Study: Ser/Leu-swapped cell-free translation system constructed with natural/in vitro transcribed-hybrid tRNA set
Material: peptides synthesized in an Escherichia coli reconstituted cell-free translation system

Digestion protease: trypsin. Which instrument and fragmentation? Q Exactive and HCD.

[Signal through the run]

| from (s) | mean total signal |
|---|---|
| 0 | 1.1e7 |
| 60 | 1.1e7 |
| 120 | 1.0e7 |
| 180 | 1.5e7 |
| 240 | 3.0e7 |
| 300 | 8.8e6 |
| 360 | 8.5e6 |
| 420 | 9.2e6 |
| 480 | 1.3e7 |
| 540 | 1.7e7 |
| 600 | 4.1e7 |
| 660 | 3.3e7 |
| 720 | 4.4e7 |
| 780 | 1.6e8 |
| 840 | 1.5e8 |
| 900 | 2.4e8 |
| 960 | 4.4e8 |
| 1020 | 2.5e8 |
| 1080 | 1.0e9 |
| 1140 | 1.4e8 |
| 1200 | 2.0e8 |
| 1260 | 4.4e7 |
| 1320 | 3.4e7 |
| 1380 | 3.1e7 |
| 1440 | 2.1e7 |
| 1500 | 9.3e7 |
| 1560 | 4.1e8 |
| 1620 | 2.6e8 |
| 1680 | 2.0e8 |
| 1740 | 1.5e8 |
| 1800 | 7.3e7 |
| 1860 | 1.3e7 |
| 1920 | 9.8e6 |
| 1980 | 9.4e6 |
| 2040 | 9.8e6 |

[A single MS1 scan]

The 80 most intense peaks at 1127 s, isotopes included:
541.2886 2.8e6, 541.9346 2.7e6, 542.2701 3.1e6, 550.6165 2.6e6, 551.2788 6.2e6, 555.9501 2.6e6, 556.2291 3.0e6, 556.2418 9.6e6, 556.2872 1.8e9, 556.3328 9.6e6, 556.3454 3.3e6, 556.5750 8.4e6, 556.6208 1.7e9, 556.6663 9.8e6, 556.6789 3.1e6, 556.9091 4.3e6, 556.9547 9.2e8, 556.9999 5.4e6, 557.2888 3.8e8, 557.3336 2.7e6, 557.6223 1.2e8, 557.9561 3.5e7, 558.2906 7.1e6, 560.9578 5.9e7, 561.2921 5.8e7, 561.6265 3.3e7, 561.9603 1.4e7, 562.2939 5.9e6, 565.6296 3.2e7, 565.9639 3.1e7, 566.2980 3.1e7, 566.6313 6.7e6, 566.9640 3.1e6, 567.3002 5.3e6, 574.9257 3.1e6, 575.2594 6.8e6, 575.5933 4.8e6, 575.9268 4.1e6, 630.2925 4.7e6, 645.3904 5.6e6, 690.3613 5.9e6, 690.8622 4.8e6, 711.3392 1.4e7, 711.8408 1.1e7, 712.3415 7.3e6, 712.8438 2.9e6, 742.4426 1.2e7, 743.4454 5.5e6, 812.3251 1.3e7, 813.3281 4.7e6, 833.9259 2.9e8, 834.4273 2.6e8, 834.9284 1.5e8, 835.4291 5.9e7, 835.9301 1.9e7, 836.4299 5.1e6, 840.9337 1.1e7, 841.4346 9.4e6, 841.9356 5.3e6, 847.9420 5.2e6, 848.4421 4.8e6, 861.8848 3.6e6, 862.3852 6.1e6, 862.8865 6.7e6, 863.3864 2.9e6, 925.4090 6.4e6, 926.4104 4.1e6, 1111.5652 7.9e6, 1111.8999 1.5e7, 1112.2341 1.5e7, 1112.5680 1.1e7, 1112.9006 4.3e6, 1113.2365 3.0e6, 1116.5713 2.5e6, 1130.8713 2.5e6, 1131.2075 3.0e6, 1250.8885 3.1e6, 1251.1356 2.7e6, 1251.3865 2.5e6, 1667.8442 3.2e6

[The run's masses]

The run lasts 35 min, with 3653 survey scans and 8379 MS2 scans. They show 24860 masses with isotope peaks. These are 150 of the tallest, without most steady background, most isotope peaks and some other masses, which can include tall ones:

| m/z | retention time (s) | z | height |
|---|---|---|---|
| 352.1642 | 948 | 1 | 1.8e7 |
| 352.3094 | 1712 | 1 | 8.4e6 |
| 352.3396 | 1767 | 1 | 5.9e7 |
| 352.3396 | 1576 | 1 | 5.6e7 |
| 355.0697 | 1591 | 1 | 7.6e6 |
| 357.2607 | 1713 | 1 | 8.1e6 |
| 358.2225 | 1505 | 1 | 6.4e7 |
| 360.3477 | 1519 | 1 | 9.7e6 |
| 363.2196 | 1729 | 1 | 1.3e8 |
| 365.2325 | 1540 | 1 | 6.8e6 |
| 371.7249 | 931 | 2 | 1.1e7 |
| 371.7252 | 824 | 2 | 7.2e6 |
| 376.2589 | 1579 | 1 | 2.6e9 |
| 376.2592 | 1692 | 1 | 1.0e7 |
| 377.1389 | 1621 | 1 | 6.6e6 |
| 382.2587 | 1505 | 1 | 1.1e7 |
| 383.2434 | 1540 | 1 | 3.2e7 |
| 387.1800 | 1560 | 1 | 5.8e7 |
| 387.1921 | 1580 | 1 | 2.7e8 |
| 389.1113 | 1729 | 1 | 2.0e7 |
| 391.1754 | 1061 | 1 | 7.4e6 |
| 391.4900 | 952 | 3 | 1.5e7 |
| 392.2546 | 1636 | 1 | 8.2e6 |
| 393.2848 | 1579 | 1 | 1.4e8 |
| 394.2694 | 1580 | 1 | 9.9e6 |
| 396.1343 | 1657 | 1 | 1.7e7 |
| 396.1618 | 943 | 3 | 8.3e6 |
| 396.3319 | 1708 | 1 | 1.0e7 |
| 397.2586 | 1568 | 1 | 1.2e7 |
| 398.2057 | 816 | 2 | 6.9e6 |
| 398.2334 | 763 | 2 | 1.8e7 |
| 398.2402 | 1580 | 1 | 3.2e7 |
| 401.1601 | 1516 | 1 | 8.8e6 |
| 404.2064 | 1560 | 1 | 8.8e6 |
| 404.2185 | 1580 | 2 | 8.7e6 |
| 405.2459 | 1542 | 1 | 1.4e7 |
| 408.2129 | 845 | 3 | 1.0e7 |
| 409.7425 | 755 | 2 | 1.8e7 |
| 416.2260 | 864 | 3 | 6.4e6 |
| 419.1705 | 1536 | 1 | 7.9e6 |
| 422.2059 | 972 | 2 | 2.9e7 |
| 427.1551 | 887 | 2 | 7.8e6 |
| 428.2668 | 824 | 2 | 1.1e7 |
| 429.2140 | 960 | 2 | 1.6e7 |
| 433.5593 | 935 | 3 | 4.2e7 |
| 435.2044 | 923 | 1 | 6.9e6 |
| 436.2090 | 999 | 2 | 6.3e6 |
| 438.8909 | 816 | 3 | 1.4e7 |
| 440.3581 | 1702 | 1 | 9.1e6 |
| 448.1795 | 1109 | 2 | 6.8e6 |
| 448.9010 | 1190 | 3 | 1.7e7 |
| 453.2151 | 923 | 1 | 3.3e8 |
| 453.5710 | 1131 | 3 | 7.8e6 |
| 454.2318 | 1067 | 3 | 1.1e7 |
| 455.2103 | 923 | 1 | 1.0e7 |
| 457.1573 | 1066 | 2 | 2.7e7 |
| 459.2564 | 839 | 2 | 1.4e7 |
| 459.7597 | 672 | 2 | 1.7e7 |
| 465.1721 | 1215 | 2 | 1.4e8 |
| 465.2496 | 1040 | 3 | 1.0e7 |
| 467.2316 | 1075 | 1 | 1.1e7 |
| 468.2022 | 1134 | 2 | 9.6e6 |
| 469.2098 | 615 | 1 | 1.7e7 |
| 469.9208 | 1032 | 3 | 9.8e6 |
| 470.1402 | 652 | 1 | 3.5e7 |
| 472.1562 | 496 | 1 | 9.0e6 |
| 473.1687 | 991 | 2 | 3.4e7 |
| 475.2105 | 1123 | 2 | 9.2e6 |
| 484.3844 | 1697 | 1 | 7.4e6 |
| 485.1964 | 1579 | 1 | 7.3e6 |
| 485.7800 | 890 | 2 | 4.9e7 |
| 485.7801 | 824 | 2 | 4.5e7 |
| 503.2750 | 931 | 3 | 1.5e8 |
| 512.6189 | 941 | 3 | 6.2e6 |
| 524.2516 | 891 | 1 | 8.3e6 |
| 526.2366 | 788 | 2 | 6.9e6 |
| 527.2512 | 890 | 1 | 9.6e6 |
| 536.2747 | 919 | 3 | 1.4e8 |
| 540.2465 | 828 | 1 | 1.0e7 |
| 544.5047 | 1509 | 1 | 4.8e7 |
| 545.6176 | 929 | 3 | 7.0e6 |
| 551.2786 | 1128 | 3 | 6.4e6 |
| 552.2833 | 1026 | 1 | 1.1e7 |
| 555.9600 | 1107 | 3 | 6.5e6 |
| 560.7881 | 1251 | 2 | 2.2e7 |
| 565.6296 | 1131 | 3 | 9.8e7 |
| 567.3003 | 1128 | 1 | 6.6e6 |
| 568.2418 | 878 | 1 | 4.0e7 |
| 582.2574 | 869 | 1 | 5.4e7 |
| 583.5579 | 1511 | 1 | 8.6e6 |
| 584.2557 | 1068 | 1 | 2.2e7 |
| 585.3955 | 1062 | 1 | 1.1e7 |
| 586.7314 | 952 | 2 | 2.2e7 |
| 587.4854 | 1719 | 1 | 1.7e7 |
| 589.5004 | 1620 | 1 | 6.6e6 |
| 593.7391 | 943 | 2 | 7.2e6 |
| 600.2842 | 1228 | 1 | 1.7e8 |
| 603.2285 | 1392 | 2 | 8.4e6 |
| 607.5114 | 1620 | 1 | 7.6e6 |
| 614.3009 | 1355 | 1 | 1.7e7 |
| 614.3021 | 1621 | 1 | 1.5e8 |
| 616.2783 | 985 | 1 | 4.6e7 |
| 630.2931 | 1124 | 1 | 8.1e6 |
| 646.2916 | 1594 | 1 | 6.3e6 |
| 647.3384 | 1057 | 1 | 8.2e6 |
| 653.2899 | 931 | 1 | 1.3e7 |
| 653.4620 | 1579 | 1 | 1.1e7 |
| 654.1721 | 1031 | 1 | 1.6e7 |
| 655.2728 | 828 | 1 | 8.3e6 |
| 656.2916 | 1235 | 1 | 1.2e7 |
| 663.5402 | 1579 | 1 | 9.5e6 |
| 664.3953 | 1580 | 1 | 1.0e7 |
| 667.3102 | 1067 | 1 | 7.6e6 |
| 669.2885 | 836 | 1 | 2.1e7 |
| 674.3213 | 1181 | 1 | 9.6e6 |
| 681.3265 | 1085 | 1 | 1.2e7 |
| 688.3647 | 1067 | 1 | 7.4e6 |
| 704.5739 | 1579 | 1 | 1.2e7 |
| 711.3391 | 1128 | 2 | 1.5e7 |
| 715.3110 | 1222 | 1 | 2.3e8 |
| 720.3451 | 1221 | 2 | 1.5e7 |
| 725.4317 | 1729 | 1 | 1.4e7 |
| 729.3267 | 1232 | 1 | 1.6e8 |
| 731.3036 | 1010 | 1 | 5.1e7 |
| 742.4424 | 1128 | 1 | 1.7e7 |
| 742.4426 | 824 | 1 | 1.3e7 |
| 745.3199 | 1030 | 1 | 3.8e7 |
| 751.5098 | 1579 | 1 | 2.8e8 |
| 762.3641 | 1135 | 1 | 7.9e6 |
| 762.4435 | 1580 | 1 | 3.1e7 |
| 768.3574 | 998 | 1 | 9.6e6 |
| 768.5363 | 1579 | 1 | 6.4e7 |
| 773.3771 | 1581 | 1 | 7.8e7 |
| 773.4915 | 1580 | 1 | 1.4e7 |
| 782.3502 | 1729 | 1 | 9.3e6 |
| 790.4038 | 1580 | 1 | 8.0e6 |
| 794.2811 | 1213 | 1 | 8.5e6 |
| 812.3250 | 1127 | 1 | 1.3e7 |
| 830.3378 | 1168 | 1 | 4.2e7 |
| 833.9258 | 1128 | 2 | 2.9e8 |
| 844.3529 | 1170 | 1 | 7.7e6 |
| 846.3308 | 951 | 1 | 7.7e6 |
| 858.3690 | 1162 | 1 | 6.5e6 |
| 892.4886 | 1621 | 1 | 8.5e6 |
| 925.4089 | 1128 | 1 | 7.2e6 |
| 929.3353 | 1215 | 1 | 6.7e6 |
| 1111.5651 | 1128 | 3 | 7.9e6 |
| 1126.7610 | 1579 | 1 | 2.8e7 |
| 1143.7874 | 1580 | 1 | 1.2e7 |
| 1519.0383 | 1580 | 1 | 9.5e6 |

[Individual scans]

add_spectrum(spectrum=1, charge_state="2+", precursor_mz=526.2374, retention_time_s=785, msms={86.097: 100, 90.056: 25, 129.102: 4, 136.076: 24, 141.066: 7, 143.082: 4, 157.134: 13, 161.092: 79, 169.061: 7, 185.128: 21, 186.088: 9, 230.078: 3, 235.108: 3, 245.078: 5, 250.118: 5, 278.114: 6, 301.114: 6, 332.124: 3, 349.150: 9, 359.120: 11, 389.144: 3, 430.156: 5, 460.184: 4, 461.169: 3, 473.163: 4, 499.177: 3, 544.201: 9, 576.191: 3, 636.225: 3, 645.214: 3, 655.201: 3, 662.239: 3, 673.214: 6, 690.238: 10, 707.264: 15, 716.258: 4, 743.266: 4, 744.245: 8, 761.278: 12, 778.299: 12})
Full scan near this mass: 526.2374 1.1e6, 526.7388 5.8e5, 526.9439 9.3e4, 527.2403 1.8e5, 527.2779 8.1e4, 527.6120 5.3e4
Best match: ANDENYALAA, probability 99%
Marked peaks:
mz,ion
86.097,immonium L/I
161.092,y2+
90.056,y1+
136.076,immonium Y
185.128,internal AL
707.264,b6+
157.134,internal AL-CO
778.299,b7+
761.278,b7-NH3+
359.120,internal NDE
690.238,b6-NH3+
544.201,b5+
349.150,internal NYA
186.088,b2+
169.061,b2-NH3+
278.114,internal NY
301.114,b3+
250.118,internal NY-CO
245.078,internal DE
430.156,b4+
473.163,internal NDEN
143.082,y2-H2O+
230.078,internal ND
235.108,internal YA

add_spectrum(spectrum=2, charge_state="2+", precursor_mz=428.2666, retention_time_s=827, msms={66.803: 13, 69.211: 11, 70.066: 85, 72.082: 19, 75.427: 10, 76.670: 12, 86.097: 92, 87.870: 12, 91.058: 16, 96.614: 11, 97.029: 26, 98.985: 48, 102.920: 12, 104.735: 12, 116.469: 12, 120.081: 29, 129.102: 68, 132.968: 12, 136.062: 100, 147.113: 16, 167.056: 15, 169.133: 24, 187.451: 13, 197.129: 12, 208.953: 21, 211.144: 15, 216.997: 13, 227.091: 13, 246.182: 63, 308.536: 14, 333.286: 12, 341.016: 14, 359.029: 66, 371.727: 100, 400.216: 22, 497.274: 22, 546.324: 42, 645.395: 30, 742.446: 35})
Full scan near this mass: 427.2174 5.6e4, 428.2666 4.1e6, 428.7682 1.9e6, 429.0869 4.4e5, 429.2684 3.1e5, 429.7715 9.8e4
Best match: LPVGKDVK, probability 99%
Marked peaks:
mz,ion
371.727,y7++
86.097,immonium L/I
70.066,immonium P
129.102,y1-H2O+
246.182,y2+
546.324,y5+
742.446,y7+
645.395,y6+
169.133,internal PV-CO
497.274,internal PVGKD
400.216,internal VGKD
72.082,immonium V
147.113,y1+
211.144,b2+
197.129,internal PV

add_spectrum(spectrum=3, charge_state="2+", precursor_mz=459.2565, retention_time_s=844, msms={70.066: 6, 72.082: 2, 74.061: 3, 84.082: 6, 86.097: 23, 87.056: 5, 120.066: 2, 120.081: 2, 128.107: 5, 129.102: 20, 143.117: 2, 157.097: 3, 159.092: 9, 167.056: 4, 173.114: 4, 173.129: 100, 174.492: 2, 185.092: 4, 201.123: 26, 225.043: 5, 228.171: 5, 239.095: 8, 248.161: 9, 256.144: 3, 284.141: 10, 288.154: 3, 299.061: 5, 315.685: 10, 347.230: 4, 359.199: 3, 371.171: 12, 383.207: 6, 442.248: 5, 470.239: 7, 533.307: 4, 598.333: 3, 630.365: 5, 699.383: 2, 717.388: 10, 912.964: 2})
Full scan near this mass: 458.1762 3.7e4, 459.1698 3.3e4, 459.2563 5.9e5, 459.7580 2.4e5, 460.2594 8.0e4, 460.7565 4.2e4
Best match: SISPWVKT, probability 99%
Marked peaks:
mz,ion
173.129,a2+
201.123,b2+
86.097,immonium L/I
371.171,internal SPW
284.141,internal PW
717.388,y6+
315.685,y5++
159.092,immonium W
248.161,y2+
470.239,internal SPWV
70.066,immonium P
383.207,internal PWV
84.082,immonium K-NH3
630.365,y5+
228.171,internal VK
185.092,internal SP
533.307,y4+
347.230,y3+
74.061,immonium T
256.144,internal PW-CO
157.097,internal SP-CO
359.199,y6++
288.154,b3+
699.383,y6-H2O+
120.066,y1+
72.082,immonium V

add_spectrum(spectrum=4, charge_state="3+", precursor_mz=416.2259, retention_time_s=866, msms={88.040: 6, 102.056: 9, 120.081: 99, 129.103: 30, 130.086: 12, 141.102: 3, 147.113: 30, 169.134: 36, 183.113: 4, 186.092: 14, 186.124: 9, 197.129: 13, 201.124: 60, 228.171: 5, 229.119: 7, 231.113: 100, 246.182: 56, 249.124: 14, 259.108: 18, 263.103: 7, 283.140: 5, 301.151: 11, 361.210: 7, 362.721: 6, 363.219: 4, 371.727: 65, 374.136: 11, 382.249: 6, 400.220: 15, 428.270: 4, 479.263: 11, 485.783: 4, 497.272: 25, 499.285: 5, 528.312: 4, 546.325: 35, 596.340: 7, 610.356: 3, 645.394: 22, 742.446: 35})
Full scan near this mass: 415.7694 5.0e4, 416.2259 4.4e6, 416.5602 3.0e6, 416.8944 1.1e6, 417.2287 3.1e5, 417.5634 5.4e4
Against scan 2, the neutral mass is about 391.14 Da heavier. Shared peaks include that scan's y1+, y2+, y5+, y6+, y7+ and y7++.
Best match: FDELPVGKDVK, probability 99%
Marked peaks:
mz,ion
120.081,immonium F
371.727,y7++
246.182,y2+
169.134,internal PV-CO
546.325,y5+
742.446,y7+
129.103,y1-H2O+
147.113,y1+
497.272,internal PVGKD
645.394,y6+
400.220,internal VGKD
197.129,internal PV
130.086,y1-NH3+
374.136,b3-H2O+
301.151,internal GKD
186.124,internal GK
102.056,immonium E
361.210,y3+
596.340,internal PVGKDV
263.103,b2+
362.721,y7-H2O++
88.040,immonium D
228.171,y2-H2O+
428.270,y8++
528.312,y5-H2O+

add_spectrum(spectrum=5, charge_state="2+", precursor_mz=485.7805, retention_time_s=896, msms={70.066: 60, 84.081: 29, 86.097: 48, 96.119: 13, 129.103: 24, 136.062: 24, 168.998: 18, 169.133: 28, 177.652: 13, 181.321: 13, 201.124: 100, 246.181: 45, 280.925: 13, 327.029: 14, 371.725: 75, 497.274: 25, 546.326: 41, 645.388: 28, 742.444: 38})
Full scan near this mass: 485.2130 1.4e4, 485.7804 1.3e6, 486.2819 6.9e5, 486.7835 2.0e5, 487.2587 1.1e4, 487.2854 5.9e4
Compared with scan 2, the neutral mass is about 115.03 Da heavier. The peaks in common include scan 2's y2+, y5+, y6+, y7+ and y7++.
Best match: DLPVGKDVK, probability 99%
Marked peaks:
mz,ion
201.124,a2+
371.725,y7++
70.066,immonium P
86.097,immonium L/I
246.181,y2+
546.326,y5+
742.444,y7+
84.081,immonium K-NH3
645.388,y6+
497.274,internal PVGKD
129.103,y1-H2O+

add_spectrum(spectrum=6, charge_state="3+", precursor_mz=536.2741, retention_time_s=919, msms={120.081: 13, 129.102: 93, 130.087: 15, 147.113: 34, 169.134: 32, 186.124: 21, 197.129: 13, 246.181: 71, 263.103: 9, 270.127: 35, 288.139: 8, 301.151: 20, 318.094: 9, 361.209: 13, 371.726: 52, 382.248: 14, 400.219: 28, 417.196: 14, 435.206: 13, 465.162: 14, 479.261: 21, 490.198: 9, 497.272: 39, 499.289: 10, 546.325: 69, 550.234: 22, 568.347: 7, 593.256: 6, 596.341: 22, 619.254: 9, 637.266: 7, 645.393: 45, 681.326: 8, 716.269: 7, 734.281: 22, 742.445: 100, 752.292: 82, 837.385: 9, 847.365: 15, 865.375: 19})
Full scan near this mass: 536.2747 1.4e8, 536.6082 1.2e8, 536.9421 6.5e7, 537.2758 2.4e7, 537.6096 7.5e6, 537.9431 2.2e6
Best match: [Formyl]-KFDFDPSPVGKDVK, probability 25%; other, probability 75%
Marked peaks:
mz,ion
742.445,y7+
129.102,a1+
246.181,y2+
546.325,y5+
371.726,y7++
645.393,y6+
497.272,internal PVGKD
147.113,y1+
169.134,internal PV-CO
400.219,internal VGKD
596.341,internal PVGKDV
186.124,internal GK
301.151,internal GKD
865.375,b7+
847.365,b7-H2O+
130.087,y1-NH3+
382.248,internal PVGK
197.129,internal PV
361.209,y3+
120.081,immonium F
263.103,internal FD
681.326,b12++

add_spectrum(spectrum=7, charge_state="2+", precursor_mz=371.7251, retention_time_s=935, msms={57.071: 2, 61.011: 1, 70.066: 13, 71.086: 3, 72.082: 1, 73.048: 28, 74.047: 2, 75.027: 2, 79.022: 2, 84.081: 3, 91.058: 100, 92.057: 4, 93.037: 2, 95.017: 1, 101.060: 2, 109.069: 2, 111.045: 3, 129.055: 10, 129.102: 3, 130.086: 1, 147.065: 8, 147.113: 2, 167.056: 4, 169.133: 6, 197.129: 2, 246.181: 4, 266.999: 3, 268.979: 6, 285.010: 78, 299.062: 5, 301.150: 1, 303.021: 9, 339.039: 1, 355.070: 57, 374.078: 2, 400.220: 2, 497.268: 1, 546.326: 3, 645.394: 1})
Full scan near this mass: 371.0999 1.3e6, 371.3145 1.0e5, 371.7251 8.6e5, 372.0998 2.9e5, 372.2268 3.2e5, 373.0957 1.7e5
Relative to scan 2, this peptide measures about 113.08 Da lighter. The peaks in common include scan 2's y1+, y2+, y5+ and y6+.
Best match: PVGKDVK, probability 50%; other, probability 50%
Marked peaks:
mz,ion
70.066,immonium P
169.133,a2+
246.181,y2+
546.326,y5+
129.102,y1-H2O+
84.081,immonium K-NH3
147.113,y1+
197.129,b2+
497.268,b5+
130.086,y1-NH3+
645.394,y6+
72.082,immonium V

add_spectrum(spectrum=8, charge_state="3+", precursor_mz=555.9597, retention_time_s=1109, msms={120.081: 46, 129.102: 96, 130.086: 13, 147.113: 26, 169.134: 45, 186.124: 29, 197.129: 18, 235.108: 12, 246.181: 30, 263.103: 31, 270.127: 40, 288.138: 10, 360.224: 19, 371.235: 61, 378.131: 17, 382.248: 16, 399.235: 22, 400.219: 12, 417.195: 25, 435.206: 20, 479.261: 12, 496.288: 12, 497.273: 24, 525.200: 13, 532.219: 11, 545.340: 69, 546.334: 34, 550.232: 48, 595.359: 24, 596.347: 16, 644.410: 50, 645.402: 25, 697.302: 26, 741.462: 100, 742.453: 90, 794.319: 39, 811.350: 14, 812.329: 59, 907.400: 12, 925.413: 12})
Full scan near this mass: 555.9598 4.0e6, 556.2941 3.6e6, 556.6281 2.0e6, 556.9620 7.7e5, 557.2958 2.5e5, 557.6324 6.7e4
Best match: [Formyl]-MKFDFDVILPWVK, probability 70%; [Formyl]-MKFDFDIVLPWVK, probability 20%
Marked peaks, assuming the first:
mz,ion
129.102,y1-H2O+
812.329,b6+
550.232,b4+
120.081,immonium F
270.127,b2-H2O+
794.319,b6-H2O+
246.181,y2+
147.113,y1+
697.302,b5+
417.195,b3-H2O+
435.206,b3+
378.131,internal DFD
130.086,y1-NH3+
525.200,internal FDFD
532.219,b4-H2O+
288.138,b2+

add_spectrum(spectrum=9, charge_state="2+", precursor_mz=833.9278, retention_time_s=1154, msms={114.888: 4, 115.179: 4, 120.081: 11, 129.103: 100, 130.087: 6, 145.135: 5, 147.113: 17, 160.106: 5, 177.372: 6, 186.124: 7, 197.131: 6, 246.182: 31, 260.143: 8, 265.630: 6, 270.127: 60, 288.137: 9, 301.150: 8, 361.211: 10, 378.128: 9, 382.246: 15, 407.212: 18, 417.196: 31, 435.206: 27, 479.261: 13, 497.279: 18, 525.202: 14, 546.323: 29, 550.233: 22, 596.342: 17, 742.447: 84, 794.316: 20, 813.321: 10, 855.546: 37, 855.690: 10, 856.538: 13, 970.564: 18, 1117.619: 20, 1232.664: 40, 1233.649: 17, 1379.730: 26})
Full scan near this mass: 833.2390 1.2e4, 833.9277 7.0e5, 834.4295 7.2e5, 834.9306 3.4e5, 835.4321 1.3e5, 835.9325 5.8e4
Relative to scan 5, the neutral mass is about 696.29 Da heavier. The peaks in common include that scan's y2+, y5+ and y7+.
Best match: [Formyl]-MKFDFDLPVGKDVK, probability 90%
Marked peaks:
mz,ion
129.103,y1-H2O+
742.447,y7+
270.127,b2-H2O+
1232.664,y11+
855.546,y8+
246.182,y2+
417.196,b3-H2O+
546.323,y5+
435.206,b3+
1379.730,y12+
550.233,b4+
1117.619,y10+
794.316,b6-H2O+
970.564,y9+
407.212,a3+
147.113,y1+
596.342,internal PVGKDV
382.246,internal PVGK
525.202,internal FDFD
120.081,immonium F
361.211,y3+
378.128,internal DFD
288.137,b2+
260.143,a2+
301.150,internal GKD
186.124,internal GK
197.131,internal PV
130.087,y1-NH3+

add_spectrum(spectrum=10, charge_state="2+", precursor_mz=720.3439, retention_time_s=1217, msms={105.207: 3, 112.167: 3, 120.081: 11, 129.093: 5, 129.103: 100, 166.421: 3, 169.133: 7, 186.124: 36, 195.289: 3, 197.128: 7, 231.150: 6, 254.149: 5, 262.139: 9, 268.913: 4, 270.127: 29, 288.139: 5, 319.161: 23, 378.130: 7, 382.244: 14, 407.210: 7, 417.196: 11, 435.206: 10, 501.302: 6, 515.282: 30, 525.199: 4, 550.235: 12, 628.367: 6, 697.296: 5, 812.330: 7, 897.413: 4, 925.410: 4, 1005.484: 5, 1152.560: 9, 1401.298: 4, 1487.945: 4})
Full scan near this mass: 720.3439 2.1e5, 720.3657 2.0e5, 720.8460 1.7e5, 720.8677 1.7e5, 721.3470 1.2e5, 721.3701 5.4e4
Compared with scan 9, the neutral mass is about 227.17 Da lighter. Recurring here: that scan's b2+, b3+ and b4+. Moved by the same mass: scan 9's y5+ to 319.161 (y3+ here), y7+ to 515.282 (y5+ here), y8+ to 628.367 (y6+ here), y11+ to 1005.484 (y9+ here), y12+ to 1152.560 (y10+ here).
Best match: [Formyl]-MKFDFDLPVGKD, probability 90%
Marked peaks:
mz,ion
186.124,internal GK
515.282,y5+
270.127,b2-H2O+
319.161,y3+
382.244,internal PVGK
550.235,b4+
417.196,b3-H2O+
120.081,immonium F
435.206,b3+
262.139,y2+
1152.560,y10+
197.128,internal PV
407.210,a3+
812.330,b6+
169.133,internal PV-CO
378.130,internal DFD
628.367,y6+
254.149,internal PVG
1005.484,y9+
697.296,b5+
288.139,b2+
525.199,internal FDFD
925.410,b7+
897.413,a7+

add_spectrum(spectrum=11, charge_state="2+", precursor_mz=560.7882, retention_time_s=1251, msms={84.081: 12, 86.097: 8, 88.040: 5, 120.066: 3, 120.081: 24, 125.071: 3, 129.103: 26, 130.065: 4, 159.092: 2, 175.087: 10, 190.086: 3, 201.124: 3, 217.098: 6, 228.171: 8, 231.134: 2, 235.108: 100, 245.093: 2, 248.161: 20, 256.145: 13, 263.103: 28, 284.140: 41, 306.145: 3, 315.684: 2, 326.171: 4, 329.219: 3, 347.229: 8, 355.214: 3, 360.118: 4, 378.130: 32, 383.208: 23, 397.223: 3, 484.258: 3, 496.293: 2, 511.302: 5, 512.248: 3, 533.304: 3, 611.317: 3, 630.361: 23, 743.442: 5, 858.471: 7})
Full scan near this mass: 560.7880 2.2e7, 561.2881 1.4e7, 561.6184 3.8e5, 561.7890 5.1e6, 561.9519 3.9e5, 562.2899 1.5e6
Best match: DFDLPWVKT, probability 99%
Marked peaks:
mz,ion
235.108,a2+
284.140,internal PW
378.130,b3+
263.103,b2+
120.081,immonium F
383.208,internal PWV
630.361,y5+
248.161,y2+
256.145,internal PW-CO
84.081,immonium K-NH3
347.229,y3+
86.097,immonium L/I
228.171,internal VK
858.471,y7+
88.040,a1+
743.442,y6+
511.302,internal PWVK
326.171,internal DLP
360.118,b3-H2O+
512.248,internal DLPW
533.304,y4+
329.219,y3-H2O+
120.066,y1+
397.223,internal LPW
315.684,y5++
159.092,immonium W
231.134,y2-NH3+
245.093,b2-H2O+
496.293,internal LPWV

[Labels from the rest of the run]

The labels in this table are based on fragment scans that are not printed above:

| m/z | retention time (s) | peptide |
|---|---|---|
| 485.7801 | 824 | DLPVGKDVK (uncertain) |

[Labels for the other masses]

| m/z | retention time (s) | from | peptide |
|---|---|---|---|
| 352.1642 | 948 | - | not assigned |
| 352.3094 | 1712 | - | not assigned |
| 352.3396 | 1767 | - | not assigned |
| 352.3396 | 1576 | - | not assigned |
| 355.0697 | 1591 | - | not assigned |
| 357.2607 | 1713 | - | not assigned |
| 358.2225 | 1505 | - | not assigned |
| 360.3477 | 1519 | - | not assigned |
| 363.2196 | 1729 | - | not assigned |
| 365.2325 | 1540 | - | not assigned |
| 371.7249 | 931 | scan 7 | PVGKDVK (uncertain) |
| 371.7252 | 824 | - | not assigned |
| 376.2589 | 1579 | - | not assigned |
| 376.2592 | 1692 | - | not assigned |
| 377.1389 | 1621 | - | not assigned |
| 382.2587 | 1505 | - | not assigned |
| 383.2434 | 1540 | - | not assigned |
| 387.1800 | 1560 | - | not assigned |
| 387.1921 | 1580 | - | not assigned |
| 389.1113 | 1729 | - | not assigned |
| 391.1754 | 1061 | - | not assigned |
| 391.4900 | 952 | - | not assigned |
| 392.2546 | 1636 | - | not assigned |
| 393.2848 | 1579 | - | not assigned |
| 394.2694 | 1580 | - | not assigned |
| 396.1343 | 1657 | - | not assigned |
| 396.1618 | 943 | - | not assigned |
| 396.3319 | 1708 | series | probably an ethoxylated polymer, in a series with steps of C2H4O |
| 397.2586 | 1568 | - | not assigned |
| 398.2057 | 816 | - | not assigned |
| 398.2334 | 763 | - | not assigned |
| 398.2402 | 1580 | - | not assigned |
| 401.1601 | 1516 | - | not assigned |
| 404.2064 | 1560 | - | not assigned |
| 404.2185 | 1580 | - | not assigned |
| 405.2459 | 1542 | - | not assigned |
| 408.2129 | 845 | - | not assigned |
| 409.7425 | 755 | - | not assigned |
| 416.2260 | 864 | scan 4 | FDELPVGKDVK |
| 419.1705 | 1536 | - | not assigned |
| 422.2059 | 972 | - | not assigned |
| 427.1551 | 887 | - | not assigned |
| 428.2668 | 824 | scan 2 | LPVGKDVK |
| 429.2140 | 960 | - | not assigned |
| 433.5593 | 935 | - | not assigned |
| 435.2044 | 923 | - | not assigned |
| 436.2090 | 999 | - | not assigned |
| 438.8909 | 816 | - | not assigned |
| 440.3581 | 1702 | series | probably an ethoxylated polymer, in a series with steps of C2H4O |
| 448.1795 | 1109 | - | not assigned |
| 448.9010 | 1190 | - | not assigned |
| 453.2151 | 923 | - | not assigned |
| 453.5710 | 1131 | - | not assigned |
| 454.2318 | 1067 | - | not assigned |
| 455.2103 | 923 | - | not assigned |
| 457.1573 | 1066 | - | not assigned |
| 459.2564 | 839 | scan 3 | SISPWVKT |
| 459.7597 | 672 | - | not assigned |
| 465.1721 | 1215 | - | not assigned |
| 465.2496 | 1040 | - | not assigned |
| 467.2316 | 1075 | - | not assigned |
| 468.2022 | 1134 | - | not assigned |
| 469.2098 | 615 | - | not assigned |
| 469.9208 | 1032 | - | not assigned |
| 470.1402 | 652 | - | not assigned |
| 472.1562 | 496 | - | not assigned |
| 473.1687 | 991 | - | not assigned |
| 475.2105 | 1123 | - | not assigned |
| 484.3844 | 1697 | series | probably an ethoxylated polymer, in a series with steps of C2H4O |
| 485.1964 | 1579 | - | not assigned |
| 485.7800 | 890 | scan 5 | DLPVGKDVK |
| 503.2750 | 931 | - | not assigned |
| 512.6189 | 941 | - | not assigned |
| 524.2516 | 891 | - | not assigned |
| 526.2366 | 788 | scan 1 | ANDENYALAA |
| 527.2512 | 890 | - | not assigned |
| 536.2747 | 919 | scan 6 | [Formyl]-KFDFDPSPVGKDVK (only a guess) |
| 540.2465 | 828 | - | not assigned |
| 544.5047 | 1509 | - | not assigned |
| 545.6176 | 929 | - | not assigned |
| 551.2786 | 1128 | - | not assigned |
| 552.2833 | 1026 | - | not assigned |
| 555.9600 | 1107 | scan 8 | [Formyl]-MKFDFDVILPWVK (uncertain) |
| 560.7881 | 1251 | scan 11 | DFDLPWVKT |
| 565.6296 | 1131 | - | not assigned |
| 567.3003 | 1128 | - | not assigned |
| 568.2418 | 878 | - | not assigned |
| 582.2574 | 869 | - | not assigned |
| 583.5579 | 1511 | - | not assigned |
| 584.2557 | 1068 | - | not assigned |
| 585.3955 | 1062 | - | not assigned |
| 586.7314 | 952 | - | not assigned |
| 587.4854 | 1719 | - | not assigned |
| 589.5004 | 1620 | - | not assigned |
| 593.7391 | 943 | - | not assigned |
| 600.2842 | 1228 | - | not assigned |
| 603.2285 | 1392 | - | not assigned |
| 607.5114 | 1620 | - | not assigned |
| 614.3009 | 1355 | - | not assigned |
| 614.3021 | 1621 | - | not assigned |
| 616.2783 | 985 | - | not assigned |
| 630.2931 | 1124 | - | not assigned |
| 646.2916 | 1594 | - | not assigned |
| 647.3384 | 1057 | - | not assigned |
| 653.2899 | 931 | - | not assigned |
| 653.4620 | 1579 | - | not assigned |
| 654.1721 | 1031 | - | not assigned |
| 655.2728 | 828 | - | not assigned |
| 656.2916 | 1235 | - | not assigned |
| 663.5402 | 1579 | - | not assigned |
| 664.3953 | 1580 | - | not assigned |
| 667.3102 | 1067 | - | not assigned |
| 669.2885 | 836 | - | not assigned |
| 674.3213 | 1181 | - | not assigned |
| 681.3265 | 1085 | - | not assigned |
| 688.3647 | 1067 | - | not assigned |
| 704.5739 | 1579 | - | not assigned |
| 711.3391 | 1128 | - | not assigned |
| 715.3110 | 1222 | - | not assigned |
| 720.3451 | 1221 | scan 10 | [Formyl]-MKFDFDLPVGKD |
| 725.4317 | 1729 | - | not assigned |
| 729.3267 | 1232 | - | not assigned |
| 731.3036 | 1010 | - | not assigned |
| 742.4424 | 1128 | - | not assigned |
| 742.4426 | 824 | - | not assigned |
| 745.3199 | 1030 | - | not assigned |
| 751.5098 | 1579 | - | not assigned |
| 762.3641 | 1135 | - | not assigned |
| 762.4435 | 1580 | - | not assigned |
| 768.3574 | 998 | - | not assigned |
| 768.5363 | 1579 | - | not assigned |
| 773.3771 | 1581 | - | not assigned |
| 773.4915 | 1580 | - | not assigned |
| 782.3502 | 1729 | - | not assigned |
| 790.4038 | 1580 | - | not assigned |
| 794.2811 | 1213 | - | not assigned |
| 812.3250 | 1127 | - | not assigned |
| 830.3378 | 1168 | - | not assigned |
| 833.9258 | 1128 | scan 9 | [Formyl]-MKFDFDLPVGKDVK |
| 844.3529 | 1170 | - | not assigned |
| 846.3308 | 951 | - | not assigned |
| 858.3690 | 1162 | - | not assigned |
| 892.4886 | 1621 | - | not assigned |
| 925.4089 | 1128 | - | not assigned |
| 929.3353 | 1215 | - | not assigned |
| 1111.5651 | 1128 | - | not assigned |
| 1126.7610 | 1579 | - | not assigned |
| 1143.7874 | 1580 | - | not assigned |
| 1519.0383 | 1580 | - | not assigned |